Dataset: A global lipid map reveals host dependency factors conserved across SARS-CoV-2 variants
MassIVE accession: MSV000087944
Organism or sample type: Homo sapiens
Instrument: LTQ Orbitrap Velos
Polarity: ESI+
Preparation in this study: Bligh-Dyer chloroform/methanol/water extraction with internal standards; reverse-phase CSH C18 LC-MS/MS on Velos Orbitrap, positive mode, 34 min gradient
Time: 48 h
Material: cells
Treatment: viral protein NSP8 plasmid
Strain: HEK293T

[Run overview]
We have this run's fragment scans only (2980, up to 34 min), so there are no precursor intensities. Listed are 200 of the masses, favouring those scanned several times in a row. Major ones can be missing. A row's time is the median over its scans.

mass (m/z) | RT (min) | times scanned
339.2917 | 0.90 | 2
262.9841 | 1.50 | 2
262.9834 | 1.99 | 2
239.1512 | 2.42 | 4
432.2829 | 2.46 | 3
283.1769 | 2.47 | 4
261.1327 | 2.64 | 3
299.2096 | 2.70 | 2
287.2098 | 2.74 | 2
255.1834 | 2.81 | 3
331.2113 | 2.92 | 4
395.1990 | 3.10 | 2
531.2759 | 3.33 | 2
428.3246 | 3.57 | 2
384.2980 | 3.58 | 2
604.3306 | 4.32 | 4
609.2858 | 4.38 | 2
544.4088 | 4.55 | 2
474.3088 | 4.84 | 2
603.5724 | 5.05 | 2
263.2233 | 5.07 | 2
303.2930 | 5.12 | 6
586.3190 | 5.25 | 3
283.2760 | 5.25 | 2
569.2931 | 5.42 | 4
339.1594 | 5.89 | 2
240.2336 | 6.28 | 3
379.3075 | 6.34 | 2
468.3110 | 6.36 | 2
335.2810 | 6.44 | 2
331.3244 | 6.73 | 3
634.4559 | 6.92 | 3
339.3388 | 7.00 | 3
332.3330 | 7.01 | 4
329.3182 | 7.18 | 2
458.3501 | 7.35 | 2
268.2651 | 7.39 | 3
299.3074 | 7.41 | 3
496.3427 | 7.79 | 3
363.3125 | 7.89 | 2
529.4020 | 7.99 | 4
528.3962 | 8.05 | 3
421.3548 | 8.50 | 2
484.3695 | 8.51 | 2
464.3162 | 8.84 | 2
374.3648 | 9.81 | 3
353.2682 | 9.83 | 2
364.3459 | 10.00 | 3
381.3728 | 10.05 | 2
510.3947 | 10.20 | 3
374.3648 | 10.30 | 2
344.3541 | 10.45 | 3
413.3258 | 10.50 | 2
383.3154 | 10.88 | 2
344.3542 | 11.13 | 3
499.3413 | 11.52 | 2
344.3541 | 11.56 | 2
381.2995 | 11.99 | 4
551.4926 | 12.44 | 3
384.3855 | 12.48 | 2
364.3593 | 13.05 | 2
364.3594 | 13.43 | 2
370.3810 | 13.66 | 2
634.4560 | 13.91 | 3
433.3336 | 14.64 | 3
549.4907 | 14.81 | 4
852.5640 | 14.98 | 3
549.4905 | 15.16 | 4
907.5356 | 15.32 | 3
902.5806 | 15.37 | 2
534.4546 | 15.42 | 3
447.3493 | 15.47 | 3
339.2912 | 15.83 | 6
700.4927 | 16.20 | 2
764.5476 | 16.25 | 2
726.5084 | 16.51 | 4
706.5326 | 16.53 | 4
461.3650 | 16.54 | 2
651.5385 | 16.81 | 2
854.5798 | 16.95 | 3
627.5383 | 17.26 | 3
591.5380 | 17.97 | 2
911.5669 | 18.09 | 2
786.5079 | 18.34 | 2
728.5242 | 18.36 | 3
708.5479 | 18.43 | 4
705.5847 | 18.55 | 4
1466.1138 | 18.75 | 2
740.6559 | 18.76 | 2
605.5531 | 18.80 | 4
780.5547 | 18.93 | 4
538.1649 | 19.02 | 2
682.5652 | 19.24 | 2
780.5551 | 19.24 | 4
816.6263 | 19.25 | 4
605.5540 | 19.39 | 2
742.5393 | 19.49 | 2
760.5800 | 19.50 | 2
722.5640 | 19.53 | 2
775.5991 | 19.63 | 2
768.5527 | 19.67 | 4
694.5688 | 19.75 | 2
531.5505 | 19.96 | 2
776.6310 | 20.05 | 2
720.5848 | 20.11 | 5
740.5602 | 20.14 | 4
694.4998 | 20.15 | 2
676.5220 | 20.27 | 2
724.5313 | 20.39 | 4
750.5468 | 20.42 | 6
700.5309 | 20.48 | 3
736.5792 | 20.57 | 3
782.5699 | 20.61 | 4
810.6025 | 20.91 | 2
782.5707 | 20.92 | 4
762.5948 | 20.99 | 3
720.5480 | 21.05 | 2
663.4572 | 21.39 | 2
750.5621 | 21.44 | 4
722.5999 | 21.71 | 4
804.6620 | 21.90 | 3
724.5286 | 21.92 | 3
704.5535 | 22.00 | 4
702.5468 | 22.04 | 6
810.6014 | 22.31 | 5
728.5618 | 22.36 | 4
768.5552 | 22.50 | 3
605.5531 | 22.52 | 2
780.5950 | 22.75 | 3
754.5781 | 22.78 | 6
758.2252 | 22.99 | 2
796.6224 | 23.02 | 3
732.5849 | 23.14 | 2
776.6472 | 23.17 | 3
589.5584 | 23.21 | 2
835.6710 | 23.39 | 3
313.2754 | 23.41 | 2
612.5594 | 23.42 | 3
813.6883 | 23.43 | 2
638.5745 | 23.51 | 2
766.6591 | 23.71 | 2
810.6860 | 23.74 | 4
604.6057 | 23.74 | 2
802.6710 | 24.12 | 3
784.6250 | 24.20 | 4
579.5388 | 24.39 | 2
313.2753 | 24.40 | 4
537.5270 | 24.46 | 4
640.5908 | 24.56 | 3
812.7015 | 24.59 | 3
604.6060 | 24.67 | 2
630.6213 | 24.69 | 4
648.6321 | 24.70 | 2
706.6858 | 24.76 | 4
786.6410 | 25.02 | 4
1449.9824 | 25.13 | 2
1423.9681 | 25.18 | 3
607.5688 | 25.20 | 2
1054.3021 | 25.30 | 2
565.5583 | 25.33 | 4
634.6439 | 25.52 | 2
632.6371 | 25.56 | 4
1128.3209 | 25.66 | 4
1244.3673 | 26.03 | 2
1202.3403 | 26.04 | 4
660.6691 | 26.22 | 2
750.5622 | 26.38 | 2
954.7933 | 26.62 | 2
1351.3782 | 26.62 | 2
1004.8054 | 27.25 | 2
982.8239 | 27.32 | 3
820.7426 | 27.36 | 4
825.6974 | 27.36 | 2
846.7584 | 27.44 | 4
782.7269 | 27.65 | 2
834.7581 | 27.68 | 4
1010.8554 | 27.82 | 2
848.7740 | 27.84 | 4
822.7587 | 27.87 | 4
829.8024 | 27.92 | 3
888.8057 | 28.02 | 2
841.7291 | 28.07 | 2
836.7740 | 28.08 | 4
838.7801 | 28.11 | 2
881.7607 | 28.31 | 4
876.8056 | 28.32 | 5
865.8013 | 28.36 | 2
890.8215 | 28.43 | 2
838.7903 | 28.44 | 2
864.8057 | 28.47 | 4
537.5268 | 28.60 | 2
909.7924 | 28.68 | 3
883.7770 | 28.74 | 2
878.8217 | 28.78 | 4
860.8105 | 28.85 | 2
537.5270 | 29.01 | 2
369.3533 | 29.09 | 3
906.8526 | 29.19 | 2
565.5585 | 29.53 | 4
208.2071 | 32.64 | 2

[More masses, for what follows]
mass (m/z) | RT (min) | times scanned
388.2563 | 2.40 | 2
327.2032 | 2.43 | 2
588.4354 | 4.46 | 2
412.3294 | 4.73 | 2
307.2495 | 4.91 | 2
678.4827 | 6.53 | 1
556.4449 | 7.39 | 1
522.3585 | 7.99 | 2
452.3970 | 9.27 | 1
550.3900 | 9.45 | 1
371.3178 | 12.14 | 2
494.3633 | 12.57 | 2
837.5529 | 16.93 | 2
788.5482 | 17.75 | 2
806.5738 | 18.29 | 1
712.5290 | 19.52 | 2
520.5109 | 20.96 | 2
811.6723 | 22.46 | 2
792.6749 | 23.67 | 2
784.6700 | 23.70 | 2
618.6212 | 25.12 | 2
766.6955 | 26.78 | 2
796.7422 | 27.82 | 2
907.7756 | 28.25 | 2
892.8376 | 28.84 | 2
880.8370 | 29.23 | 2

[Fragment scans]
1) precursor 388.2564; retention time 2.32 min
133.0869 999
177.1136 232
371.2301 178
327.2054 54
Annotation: Likely Octaethylene glycol, OCCOCCOCCOCCOCCOCCOCCOCCO (C16H34O9, [M+NH4]+). Likely class: Organooxygen compounds.
Peak assignments:
133.0869: C6H13O3+
177.1136: C8H17O4+
371.2301: C16H35O9+ (NH3 lost)
Structure candidates for C16H34O9 [M+NH4]+, most likely first:
Octaethylene glycol, OCCOCCOCCOCCOCCOCCOCCOCCO, p=0.90
not listed, p=0.10

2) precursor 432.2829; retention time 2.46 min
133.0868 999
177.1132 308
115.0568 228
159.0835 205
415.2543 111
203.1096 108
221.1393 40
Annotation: Likely Nonaethylene glycol, OCCOCCOCCOCCOCCOCCOCCOCCOCCO (C18H38O10, [M+NH4]+). Likely class: Organooxygen compounds.
Peak assignments:
133.0868: C6H13O3+
177.1132: C8H17O4+
221.1393: C10H21O5+
Structure candidates for C18H38O10 [M+NH4]+, most likely first:
Nonaethylene glycol, OCCOCCOCCOCCOCCOCCOCCOCCOCCO, p=0.79
not listed, p=0.21

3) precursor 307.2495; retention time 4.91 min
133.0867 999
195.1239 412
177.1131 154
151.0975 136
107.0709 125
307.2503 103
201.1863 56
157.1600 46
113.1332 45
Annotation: Likely CCCCCCCCOCCOCCOCCOCCO (C16H34O5, [M+H]+). Likely class: Organooxygen compounds.
Peak assignments:
107.0709: C4H11O3+
113.1332: C8H17+
133.0867: C6H13O3+
151.0975: C6H15O4+
157.1600: C10H21O+
177.1131: C8H17O4+
195.1239: C8H19O5+
201.1863: C12H25O2+
307.2503: C16H35O5+ precursor
Structure candidates for C16H34O5 [M+H]+, most likely first:
CCCCCCCCOCCOCCOCCOCCO, p=0.82
not listed, p=0.18

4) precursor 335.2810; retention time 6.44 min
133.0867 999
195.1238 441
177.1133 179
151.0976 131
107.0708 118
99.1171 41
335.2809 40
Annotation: [M+H]+ of C18H38O5; a weak lead is 2-[2-[2-(2-decoxyethoxy)ethoxy]ethoxy]ethanol, CCCCCCCCCCOCCOCCOCCOCCO or something close to it.
Peak assignments:
99.1171: C7H15+
107.0708: C4H11O3+
151.0976: C6H15O4+
195.1238: C8H19O5+
335.2809: C18H39O5+ precursor

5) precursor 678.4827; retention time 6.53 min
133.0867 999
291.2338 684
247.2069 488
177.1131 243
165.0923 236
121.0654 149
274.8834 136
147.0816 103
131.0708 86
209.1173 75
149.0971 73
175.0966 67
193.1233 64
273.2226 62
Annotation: [M+NH4]+ of C35H64O11; a weak lead is CCCCCCCCCc1ccc(OCCOCCOCCOCCOCCOCCOCCOCCOCCOCCO)cc1 or something close to it. Likely class: Phenol ethers.
Peak assignments:
121.0654: C8H9O+
131.0708: C6H11O3+
133.0867: C6H13O3+
147.0816: C10H11O+
149.0971: C10H13O+
165.0923: C10H13O2+
175.0966: C8H15O4+
177.1131: C8H17O4+
193.1233: C12H17O2+
247.2069: C17H27O+
273.2226: C19H29O+
291.2338: C19H31O2+
Structure candidates for C35H64O11 [M+NH4]+, most likely first:
CCCCCCCCCc1ccc(OCCOCCOCCOCCOCCOCCOCCOCCOCCOCCO)cc1, p=0.34
CC(C)CC(C)CC(C)c1ccc(OCCOCCOCCOCCOCCOCCOCCOCCOCCOCCO)cc1, p=0.06
CCC(C)CCC(CC)c1ccc(OCCOCCOCCOCCOCCOCCOCCOCCOCCOCCO)cc1, p=0.06
CCCCCCC(C)(C)c1ccc(OCCOCCOCCOCCOCCOCCOCCOCCOCCOCCO)cc1, p=0.04
CC(C)CCCCCCc1ccc(OCCOCCOCCOCCOCCOCCOCCOCCOCCOCCO)cc1, p=0.03
not listed, p=0.47

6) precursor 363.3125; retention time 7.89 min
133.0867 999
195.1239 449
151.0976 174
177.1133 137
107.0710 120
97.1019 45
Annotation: C20H42O5, [M+H]+: 3,6,9,12-Tetraoxatetracosan-1-ol or an isomer (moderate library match). CCCCCCCCCCCCOCCOCCOCCOCCO Chain, branch and double-bond positions are not determined.
Peak assignments:
151.0976: C6H15O4+
195.1239: C8H19O5+

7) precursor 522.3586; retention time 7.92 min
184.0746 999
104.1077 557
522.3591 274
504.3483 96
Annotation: LPC 18:1, C26H52NO7P, [M+H]+; lysophosphatidylcholine by its class-specific fragments.
Peak assignments:
104.1077: C5H14NO+
184.0746: C5H15NO4P+
504.3483: C26H51NO6P+ (H2O lost)
522.3591: C26H53NO7P+ precursor

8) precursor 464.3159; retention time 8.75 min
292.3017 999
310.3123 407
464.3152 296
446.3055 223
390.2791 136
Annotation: [M+H]+ of LPE O-18:2, C23H46NO6P.
Peak assignments:
292.3017: C20H38N+
310.3123: C20H40NO+
390.2791: C20H41NO4P+ (C3H6O2 lost)
446.3055: C23H45NO5P+ (H2O lost)
464.3152: C23H47NO6P+ precursor

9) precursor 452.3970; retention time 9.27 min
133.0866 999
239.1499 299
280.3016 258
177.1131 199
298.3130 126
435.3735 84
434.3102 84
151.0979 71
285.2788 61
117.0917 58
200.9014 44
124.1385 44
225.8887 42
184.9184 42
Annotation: [M+NH4]+ of C24H50O6; a weak lead is CCCCCCCCCCCCCCOCCOCCOCCOCCOCCO or something close to it.
Peak assignments:
117.0917: C6H13O2+
151.0979: C6H15O4+
239.1499: C10H23O6+

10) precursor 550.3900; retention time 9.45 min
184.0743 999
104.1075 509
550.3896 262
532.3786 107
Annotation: Fragments are those of a lysophosphatidylcholine. Mass fits LPC 20:1, C28H56NO7P, as [M+H]+.
Peak assignments:
104.1075: C5H14NO+
184.0743: C5H15NO4P+
532.3786: C28H55NO6P+ (H2O lost)
550.3896: C28H57NO7P+ precursor

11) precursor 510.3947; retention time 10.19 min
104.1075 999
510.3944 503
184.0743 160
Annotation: Likely the lipid LPC O-18:0 (C26H56NO6P, [M+H]+).
Peak assignments:
104.1075: C5H14NO+
184.0743: C5H15NO4P+
510.3944: C26H57NO6P+ precursor

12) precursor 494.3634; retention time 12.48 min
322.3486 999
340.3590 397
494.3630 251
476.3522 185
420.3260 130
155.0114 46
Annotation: [M+H]+ of LPE O-20:1, C25H52NO6P.
Peak assignments:
155.0114: C3H8O5P+
322.3486: C22H44N+
340.3590: C22H46NO+
420.3260: C22H47NO4P+ (C3H6O2 lost)
476.3522: C25H51NO5P+ (H2O lost)
494.3630: C25H53NO6P+ precursor

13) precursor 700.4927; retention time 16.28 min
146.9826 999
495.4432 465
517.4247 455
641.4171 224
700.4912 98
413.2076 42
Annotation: [M+Na]+ of C36H72NO8P. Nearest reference: PC 28:0; the fit is partial.
Peak assignments:
146.9826: C2H5NaO4P+
413.2076: C19H35NaO6P+
495.4432: C31H59O4+
517.4247: C31H58NaO4+
700.4912: C36H72NNaO8P+ precursor

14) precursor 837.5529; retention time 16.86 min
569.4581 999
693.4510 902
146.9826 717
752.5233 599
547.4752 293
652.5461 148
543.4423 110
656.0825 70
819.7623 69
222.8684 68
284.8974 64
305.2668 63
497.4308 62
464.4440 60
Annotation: A weak lead: PI 34:1, C43H81O13P, [M+H]+. This ion alone may not settle the call.
Peak assignments:
547.4752: C35H63O4+
569.4581: C30H66O7P+

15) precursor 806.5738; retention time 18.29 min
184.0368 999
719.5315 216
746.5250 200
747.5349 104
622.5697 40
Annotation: A weak lead: PC 38:6, C46H80NO8P, [M+H]+. This scan alone may not settle the call.
Peak assignments:
184.0368: C8H8O5+•
719.5315: C42H74NO6P+•
747.5349: C44H76O7P+ (C2H5NO lost)

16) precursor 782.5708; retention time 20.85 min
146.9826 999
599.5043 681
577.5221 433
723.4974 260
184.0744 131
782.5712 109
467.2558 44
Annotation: [M+Na]+ of PC 34:1, C42H82NO8P.
Peak assignments:
146.9826: C2H5NaO4P+
467.2558: C23H41NaO6P+
599.5043: C37H68NaO4+
723.4974: C39H73NaO8P+ (C3H9N lost)
782.5712: C42H82NNaO8P+ precursor

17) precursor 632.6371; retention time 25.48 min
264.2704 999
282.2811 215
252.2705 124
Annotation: Lipid: Cer 18:1;O2/24:0 (C42H83NO3, [M+H-H2O]+).
Peak assignments:
252.2705: C17H34N+
264.2704: C18H34N+
282.2811: C18H36NO+

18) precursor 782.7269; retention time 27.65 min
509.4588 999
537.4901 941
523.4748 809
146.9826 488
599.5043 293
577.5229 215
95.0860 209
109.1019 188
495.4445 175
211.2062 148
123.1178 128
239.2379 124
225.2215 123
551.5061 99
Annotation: Level 3: TG 45:0 | C48H92O6 | [M+NH4]+.
Peak assignments:
95.0860: C7H11+
109.1019: C8H13+
123.1178: C9H15+
211.2062: C14H27O+
239.2379: C16H31O+
495.4445: C31H59O4+
509.4588: C32H61O4+
523.4748: C33H63O4+
537.4901: C34H65O4+
551.5061: C35H67O4+

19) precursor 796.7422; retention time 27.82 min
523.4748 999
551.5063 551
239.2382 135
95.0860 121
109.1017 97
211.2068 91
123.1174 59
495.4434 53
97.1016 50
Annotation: Lipid: TG 46:0 (C49H94O6, [M+NH4]+).
Peak assignments:
95.0860: C7H11+
97.1016: C7H13+
109.1017: C8H13+
123.1174: C9H15+
211.2068: C14H27O+
239.2382: C16H31O+
495.4434: C31H59O4+
523.4748: C33H63O4+
551.5063: C35H67O4+

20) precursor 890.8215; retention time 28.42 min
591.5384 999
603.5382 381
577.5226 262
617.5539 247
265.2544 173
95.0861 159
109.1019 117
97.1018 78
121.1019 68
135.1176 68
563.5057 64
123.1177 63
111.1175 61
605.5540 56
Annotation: Level 3: TG 53:2 | C56H104O6 | [M+NH4]+. Only the total of carbons and double bonds is known.
Peak assignments:
95.0861: C7H11+
97.1018: C7H13+
109.1019: C8H13+
111.1175: C8H15+
121.1019: C9H13+
123.1177: C9H15+
135.1176: C10H15+
265.2544: C18H33O+
563.5057: C36H67O4+
577.5226: C37H69O4+
591.5384: C38H71O4+
603.5382: C39H71O4+
605.5540: C39H73O4+
617.5539: C40H73O4+

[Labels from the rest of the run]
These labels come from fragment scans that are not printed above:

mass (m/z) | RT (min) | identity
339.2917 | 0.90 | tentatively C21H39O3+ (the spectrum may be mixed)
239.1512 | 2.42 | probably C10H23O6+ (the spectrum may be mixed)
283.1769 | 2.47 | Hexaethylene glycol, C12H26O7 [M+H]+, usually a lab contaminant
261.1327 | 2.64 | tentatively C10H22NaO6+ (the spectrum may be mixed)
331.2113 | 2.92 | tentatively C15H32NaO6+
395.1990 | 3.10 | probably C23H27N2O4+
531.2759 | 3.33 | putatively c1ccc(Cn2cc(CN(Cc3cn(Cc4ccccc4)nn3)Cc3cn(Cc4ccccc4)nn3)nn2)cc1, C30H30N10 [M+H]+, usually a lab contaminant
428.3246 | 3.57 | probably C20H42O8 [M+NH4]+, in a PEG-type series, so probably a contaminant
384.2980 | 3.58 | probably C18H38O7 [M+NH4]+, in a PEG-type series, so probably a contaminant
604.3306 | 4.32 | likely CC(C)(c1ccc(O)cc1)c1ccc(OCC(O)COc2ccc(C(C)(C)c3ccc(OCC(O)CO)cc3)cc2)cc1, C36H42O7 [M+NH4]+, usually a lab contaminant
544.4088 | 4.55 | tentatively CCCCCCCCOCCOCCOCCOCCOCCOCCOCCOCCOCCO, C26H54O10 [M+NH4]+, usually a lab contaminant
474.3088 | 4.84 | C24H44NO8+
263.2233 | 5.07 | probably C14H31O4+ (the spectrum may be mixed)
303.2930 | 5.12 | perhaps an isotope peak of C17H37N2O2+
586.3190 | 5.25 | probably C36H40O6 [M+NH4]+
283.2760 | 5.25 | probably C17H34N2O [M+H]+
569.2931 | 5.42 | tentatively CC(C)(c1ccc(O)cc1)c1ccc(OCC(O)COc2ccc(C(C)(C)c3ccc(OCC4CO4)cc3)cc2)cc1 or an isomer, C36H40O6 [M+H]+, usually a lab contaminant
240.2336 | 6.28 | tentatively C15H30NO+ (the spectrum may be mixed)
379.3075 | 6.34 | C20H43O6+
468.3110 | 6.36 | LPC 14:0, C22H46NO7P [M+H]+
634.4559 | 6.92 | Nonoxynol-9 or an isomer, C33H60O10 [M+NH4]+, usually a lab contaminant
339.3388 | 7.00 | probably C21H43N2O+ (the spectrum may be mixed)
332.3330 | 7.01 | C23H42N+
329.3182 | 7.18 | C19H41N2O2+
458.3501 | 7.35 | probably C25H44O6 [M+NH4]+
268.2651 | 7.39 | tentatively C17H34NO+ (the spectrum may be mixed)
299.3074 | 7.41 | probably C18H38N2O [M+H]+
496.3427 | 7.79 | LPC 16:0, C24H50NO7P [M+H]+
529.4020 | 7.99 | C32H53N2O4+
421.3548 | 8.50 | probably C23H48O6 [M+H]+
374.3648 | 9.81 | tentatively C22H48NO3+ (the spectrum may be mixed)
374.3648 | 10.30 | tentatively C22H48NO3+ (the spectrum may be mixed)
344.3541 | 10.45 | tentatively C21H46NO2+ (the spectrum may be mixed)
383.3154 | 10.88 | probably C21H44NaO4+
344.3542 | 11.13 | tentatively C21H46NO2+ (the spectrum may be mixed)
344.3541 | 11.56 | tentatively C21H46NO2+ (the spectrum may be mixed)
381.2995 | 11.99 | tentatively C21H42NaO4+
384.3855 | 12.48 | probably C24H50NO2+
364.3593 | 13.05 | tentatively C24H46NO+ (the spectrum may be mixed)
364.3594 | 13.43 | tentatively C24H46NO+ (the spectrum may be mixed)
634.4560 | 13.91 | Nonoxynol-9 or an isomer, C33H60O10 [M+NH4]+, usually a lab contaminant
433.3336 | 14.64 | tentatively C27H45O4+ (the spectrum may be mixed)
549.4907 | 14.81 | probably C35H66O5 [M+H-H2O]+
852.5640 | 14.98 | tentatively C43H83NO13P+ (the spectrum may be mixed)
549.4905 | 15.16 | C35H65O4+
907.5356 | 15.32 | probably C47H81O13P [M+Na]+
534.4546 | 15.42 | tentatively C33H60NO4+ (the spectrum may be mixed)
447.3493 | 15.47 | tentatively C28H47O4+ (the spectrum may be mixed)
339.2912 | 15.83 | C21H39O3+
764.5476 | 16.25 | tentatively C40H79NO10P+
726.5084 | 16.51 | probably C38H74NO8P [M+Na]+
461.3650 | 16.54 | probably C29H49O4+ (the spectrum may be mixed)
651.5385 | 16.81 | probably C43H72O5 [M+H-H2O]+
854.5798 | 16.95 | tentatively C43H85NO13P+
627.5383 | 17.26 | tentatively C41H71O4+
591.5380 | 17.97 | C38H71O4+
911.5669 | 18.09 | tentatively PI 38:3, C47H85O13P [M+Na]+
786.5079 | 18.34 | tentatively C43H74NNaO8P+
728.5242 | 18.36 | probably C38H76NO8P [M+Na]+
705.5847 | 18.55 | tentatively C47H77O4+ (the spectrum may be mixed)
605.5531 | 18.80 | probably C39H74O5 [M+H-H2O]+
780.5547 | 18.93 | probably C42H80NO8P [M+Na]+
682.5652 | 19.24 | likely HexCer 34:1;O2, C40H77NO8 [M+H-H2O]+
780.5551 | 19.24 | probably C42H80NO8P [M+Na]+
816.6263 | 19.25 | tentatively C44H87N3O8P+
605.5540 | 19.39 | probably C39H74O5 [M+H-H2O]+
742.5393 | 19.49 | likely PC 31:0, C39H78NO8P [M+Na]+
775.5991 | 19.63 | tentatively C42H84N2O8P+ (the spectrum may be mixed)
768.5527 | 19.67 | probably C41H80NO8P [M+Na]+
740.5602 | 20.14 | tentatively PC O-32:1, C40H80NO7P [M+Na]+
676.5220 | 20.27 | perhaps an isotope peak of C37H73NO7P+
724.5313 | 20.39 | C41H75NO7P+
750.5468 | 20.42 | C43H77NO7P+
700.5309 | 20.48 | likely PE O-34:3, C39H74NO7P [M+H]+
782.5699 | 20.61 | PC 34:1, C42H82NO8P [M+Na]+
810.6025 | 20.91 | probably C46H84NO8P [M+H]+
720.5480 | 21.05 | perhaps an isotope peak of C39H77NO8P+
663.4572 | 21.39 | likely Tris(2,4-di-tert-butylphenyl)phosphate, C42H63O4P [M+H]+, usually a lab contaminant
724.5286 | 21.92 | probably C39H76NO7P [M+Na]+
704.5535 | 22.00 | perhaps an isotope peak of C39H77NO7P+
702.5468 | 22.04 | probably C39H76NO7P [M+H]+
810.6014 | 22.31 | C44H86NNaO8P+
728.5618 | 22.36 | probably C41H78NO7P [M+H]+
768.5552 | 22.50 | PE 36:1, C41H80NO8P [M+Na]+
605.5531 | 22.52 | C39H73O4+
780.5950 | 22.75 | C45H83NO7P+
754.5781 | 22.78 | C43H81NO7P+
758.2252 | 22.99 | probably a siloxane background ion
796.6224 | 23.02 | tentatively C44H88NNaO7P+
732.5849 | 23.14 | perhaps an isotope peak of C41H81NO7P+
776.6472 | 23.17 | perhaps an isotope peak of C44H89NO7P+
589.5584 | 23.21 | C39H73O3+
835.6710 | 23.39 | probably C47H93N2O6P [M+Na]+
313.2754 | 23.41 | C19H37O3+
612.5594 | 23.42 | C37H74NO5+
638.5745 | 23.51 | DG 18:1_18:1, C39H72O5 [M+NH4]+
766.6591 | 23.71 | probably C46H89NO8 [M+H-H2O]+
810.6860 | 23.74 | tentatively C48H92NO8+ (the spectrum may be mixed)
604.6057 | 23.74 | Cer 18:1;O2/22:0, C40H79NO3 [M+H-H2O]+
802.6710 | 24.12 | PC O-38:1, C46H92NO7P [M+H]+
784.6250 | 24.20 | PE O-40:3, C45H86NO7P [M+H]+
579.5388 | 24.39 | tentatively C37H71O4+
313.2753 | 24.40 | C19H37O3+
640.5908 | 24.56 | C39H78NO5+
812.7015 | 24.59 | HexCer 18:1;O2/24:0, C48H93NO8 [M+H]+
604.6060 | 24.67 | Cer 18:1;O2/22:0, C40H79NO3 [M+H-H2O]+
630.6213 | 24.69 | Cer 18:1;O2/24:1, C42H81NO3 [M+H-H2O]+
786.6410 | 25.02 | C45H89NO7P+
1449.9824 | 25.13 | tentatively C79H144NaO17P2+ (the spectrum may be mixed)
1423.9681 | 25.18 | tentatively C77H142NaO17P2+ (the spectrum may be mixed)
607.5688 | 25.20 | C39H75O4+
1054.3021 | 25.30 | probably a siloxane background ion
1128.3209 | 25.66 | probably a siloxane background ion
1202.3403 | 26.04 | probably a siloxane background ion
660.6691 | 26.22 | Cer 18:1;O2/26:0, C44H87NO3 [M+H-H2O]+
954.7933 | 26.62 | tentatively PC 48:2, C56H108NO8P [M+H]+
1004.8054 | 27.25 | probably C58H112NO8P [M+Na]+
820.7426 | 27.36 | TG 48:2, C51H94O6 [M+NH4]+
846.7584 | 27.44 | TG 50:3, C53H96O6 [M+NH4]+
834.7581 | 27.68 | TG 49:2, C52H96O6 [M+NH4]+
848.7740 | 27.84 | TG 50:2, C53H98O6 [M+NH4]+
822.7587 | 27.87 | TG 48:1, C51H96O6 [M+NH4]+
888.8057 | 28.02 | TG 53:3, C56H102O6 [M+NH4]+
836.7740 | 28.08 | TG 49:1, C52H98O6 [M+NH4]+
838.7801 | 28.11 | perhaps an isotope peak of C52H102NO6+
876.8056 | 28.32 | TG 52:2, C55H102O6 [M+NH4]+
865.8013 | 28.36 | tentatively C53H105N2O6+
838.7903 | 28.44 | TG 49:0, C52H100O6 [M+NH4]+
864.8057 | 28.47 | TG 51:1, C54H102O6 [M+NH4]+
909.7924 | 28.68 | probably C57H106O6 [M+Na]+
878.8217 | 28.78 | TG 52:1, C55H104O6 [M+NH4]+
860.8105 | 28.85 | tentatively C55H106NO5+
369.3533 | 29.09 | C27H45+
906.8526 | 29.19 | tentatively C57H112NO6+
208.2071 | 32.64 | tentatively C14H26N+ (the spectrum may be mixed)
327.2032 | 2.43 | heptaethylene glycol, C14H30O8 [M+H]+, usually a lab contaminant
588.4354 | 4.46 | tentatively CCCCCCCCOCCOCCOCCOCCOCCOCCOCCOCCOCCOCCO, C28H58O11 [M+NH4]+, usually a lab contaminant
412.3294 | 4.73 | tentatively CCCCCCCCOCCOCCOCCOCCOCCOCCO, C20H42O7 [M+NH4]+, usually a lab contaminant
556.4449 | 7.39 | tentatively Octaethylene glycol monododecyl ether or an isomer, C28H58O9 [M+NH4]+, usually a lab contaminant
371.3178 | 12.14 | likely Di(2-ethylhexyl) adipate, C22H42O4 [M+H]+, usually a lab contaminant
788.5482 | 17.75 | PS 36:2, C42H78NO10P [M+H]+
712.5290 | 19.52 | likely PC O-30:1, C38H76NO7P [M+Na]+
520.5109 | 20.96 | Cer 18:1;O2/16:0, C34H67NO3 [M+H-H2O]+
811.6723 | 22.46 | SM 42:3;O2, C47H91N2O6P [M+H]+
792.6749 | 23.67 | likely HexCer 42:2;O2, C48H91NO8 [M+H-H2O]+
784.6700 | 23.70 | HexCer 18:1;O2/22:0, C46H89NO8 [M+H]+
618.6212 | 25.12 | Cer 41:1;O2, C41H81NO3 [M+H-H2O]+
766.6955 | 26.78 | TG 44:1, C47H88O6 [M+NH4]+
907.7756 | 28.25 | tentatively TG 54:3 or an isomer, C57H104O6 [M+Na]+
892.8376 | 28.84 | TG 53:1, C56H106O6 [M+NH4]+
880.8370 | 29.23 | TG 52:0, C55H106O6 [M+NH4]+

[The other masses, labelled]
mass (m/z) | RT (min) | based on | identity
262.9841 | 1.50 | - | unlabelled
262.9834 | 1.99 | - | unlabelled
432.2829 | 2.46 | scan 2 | likely Nonaethylene glycol, C18H38O10 [M+NH4]+, usually a lab contaminant
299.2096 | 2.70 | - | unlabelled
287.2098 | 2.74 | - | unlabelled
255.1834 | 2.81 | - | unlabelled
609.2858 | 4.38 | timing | probably [M+Na]+ of the molecule that gives 604.3306 (C36H42O7), usually a lab contaminant
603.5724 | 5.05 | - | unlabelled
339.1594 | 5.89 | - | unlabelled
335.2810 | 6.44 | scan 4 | tentatively 2-[2-[2-(2-decoxyethoxy)ethoxy]ethoxy]ethanol or an isomer, C18H38O5 [M+H]+, usually a lab contaminant
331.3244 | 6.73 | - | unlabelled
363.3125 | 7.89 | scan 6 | tentatively 3,6,9,12-Tetraoxatetracosan-1-ol or an isomer, C20H42O5 [M+H]+, usually a lab contaminant
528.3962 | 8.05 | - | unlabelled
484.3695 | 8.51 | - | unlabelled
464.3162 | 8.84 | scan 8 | LPE O-18:2, C23H46NO6P [M+H]+
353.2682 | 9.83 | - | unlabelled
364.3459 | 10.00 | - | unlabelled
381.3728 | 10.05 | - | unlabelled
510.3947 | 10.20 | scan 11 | likely LPC O-18:0, C26H56NO6P [M+H]+
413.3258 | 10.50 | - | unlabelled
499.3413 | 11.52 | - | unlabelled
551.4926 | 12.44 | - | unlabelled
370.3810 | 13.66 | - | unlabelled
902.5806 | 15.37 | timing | probably [M+NH4]+ of the molecule that gives 907.5356 (C47H81O13P)
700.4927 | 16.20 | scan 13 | tentatively PC 28:0 or an isomer, C36H72NO8P [M+Na]+
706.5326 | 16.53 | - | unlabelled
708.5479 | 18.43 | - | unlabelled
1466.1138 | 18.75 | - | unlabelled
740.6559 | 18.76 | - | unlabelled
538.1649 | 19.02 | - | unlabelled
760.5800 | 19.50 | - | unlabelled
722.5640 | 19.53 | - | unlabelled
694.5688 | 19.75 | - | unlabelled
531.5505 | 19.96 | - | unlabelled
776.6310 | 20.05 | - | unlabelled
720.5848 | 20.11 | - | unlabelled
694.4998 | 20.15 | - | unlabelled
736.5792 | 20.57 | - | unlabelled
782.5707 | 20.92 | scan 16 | PC 34:1, C42H82NO8P [M+Na]+
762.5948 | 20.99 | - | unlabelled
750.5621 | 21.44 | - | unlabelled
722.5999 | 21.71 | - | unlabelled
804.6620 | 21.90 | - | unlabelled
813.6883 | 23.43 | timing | probably [M+H]+ of the molecule that gives 835.6710 (C47H93N2O6P)
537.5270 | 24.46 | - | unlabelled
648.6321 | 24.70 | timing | probably [M+H]+ of the molecule that gives 630.6213 (Cer 18:1;O2/24:1)
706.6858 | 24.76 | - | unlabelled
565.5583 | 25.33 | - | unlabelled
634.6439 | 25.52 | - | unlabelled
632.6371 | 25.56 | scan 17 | Cer 18:1;O2/24:0, C42H83NO3 [M+H-H2O]+
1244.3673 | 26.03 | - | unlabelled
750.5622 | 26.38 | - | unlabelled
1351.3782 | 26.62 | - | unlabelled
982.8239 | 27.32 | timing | probably [M+H]+ of the molecule that gives 1004.8054 (C58H112NO8P)
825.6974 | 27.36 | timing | probably [M+Na]+ of the molecule that gives 820.7426 (TG 48:2)
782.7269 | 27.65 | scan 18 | TG 45:0, C48H92O6 [M+NH4]+
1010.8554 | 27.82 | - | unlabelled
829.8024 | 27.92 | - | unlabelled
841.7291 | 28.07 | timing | probably [M+Na]+ of the molecule that gives 836.7740 (TG 49:1)
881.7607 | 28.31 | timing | probably [M+Na]+ of the molecule that gives 876.8056 (TG 52:2)
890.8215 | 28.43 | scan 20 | TG 53:2, C56H104O6 [M+NH4]+
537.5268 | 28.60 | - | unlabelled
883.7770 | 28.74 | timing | probably [M+Na]+ of the molecule that gives 878.8217 (TG 52:1)
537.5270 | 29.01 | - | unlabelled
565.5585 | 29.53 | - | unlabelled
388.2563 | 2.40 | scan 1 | likely Octaethylene glycol, C16H34O9 [M+NH4]+, usually a lab contaminant
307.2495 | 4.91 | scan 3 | likely CCCCCCCCOCCOCCOCCOCCO, C16H34O5 [M+H]+, usually a lab contaminant
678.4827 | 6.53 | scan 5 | tentatively CCCCCCCCCc1ccc(OCCOCCOCCOCCOCCOCCOCCOCCOCCOCCO)cc1 or an isomer, C35H64O11 [M+NH4]+, usually a lab contaminant
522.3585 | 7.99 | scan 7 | LPC 18:1, C26H52NO7P [M+H]+
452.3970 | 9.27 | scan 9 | tentatively CCCCCCCCCCCCCCOCCOCCOCCOCCOCCO or an isomer, C24H50O6 [M+NH4]+, usually a lab contaminant
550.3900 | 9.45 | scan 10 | LPC 20:1, C28H56NO7P [M+H]+
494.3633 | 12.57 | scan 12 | LPE O-20:1, C25H52NO6P [M+H]+
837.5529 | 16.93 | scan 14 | tentatively PI 34:1, C43H81O13P [M+H]+
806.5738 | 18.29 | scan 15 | tentatively PC 38:6, C46H80NO8P [M+H]+
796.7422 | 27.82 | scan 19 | TG 46:0, C49H94O6 [M+NH4]+

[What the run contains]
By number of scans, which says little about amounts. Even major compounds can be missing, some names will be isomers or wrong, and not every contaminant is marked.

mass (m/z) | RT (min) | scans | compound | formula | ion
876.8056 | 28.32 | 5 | TG 52:2 | C55H102O6 | [M+NH4]+
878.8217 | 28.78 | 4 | TG 52:1 | C55H104O6 | [M+NH4]+
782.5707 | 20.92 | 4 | PC 34:1 | C42H82NO8P | [M+Na]+
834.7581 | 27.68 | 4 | TG 49:2 | C52H96O6 | [M+NH4]+
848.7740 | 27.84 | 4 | TG 50:2 | C53H98O6 | [M+NH4]+
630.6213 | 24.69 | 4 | Cer 18:1;O2/24:1 | C42H81NO3 | [M+H-H2O]+
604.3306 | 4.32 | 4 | likely CC(C)(c1ccc(O)cc1)c1ccc(OCC(O)COc2ccc(C(C)(C)c3ccc(OCC(O)CO)cc3)cc2)cc1, usually a lab contaminant | C36H42O7 | [M+NH4]+
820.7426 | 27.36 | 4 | TG 48:2 | C51H94O6 | [M+NH4]+
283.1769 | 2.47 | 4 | Hexaethylene glycol, usually a lab contaminant | C12H26O7 | [M+H]+
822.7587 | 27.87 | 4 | TG 48:1 | C51H96O6 | [M+NH4]+
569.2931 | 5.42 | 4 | tentatively CC(C)(c1ccc(O)cc1)c1ccc(OCC(O)COc2ccc(C(C)(C)c3ccc(OCC4CO4)cc3)cc2)cc1 or an isomer, usually a lab contaminant | C36H40O6 | [M+H]+
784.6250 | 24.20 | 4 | PE O-40:3 | C45H86NO7P | [M+H]+
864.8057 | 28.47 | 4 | TG 51:1 | C54H102O6 | [M+NH4]+
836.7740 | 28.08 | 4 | TG 49:1 | C52H98O6 | [M+NH4]+
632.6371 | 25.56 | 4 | Cer 18:1;O2/24:0 | C42H83NO3 | [M+H-H2O]+
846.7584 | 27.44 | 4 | TG 50:3 | C53H96O6 | [M+NH4]+
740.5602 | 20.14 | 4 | tentatively PC O-32:1 | C40H80NO7P | [M+Na]+
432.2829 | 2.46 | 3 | likely Nonaethylene glycol, usually a lab contaminant | C18H38O10 | [M+NH4]+
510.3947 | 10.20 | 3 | likely LPC O-18:0 | C26H56NO6P | [M+H]+
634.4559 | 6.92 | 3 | Nonoxynol-9 or an isomer, usually a lab contaminant | C33H60O10 | [M+NH4]+
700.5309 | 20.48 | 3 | likely PE O-34:3 | C39H74NO7P | [M+H]+
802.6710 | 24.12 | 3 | PC O-38:1 | C46H92NO7P | [M+H]+
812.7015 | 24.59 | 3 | HexCer 18:1;O2/24:0 | C48H93NO8 | [M+H]+
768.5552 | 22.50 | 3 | PE 36:1 | C41H80NO8P | [M+Na]+
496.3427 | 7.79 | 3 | LPC 16:0 | C24H50NO7P | [M+H]+
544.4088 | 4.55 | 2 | tentatively CCCCCCCCOCCOCCOCCOCCOCCOCCOCCOCCOCCO, usually a lab contaminant | C26H54O10 | [M+NH4]+
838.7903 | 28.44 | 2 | TG 49:0 | C52H100O6 | [M+NH4]+
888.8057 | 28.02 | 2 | TG 53:3 | C56H102O6 | [M+NH4]+
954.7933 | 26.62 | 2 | tentatively PC 48:2 | C56H108NO8P | [M+H]+
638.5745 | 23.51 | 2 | DG 18:1_18:1 | C39H72O5 | [M+NH4]+
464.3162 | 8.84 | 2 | LPE O-18:2 | C23H46NO6P | [M+H]+
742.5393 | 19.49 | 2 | likely PC 31:0 | C39H78NO8P | [M+Na]+
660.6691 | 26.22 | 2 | Cer 18:1;O2/26:0 | C44H87NO3 | [M+H-H2O]+
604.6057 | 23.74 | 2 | Cer 18:1;O2/22:0 | C40H79NO3 | [M+H-H2O]+
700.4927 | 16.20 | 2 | tentatively PC 28:0 or an isomer | C36H72NO8P | [M+Na]+
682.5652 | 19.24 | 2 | likely HexCer 34:1;O2 | C40H77NO8 | [M+H-H2O]+
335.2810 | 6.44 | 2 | tentatively 2-[2-[2-(2-decoxyethoxy)ethoxy]ethoxy]ethanol or an isomer, usually a lab contaminant | C18H38O5 | [M+H]+
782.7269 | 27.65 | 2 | TG 45:0 | C48H92O6 | [M+NH4]+
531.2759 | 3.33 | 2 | putatively c1ccc(Cn2cc(CN(Cc3cn(Cc4ccccc4)nn3)Cc3cn(Cc4ccccc4)nn3)nn2)cc1, usually a lab contaminant | C30H30N10 | [M+H]+
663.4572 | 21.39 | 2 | likely Tris(2,4-di-tert-butylphenyl)phosphate, usually a lab contaminant | C42H63O4P | [M+H]+
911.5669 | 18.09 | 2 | tentatively PI 38:3 | C47H85O13P | [M+Na]+
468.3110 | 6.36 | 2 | LPC 14:0 | C22H46NO7P | [M+H]+
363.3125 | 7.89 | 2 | tentatively 3,6,9,12-Tetraoxatetracosan-1-ol or an isomer, usually a lab contaminant | C20H42O5 | [M+H]+
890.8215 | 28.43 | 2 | TG 53:2 | C56H104O6 | [M+NH4]+
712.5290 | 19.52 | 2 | likely PC O-30:1 | C38H76NO7P | [M+Na]+
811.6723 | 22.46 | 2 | SM 42:3;O2 | C47H91N2O6P | [M+H]+
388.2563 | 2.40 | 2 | likely Octaethylene glycol, usually a lab contaminant | C16H34O9 | [M+NH4]+
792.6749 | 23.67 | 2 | likely HexCer 42:2;O2 | C48H91NO8 | [M+H-H2O]+
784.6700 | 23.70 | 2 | HexCer 18:1;O2/22:0 | C46H89NO8 | [M+H]+
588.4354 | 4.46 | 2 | tentatively CCCCCCCCOCCOCCOCCOCCOCCOCCOCCOCCOCCOCCO, usually a lab contaminant | C28H58O11 | [M+NH4]+
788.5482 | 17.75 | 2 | PS 36:2 | C42H78NO10P | [M+H]+
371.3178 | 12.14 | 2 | likely Di(2-ethylhexyl) adipate, usually a lab contaminant | C22H42O4 | [M+H]+
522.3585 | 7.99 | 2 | LPC 18:1 | C26H52NO7P | [M+H]+
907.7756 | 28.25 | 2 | tentatively TG 54:3 or an isomer | C57H104O6 | [M+Na]+
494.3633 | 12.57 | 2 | LPE O-20:1 | C25H52NO6P | [M+H]+
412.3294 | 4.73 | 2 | tentatively CCCCCCCCOCCOCCOCCOCCOCCOCCO, usually a lab contaminant | C20H42O7 | [M+NH4]+
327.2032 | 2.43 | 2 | heptaethylene glycol, usually a lab contaminant | C14H30O8 | [M+H]+
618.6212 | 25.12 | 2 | Cer 41:1;O2 | C41H81NO3 | [M+H-H2O]+
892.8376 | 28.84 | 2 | TG 53:1 | C56H106O6 | [M+NH4]+
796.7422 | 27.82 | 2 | TG 46:0 | C49H94O6 | [M+NH4]+
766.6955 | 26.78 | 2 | TG 44:1 | C47H88O6 | [M+NH4]+
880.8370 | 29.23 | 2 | TG 52:0 | C55H106O6 | [M+NH4]+
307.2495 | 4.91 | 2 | likely CCCCCCCCOCCOCCOCCOCCO, usually a lab contaminant | C16H34O5 | [M+H]+
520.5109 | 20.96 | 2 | Cer 18:1;O2/16:0 | C34H67NO3 | [M+H-H2O]+
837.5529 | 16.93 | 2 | tentatively PI 34:1 | C43H81O13P | [M+H]+
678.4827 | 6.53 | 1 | tentatively CCCCCCCCCc1ccc(OCCOCCOCCOCCOCCOCCOCCOCCOCCOCCO)cc1 or an isomer, usually a lab contaminant | C35H64O11 | [M+NH4]+
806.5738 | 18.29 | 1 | tentatively PC 38:6 | C46H80NO8P | [M+H]+
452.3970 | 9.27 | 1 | tentatively CCCCCCCCCCCCCCOCCOCCOCCOCCOCCO or an isomer, usually a lab contaminant | C24H50O6 | [M+NH4]+
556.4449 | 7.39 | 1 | tentatively Octaethylene glycol monododecyl ether or an isomer, usually a lab contaminant | C28H58O9 | [M+NH4]+
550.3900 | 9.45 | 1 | LPC 20:1 | C28H56NO7P | [M+H]+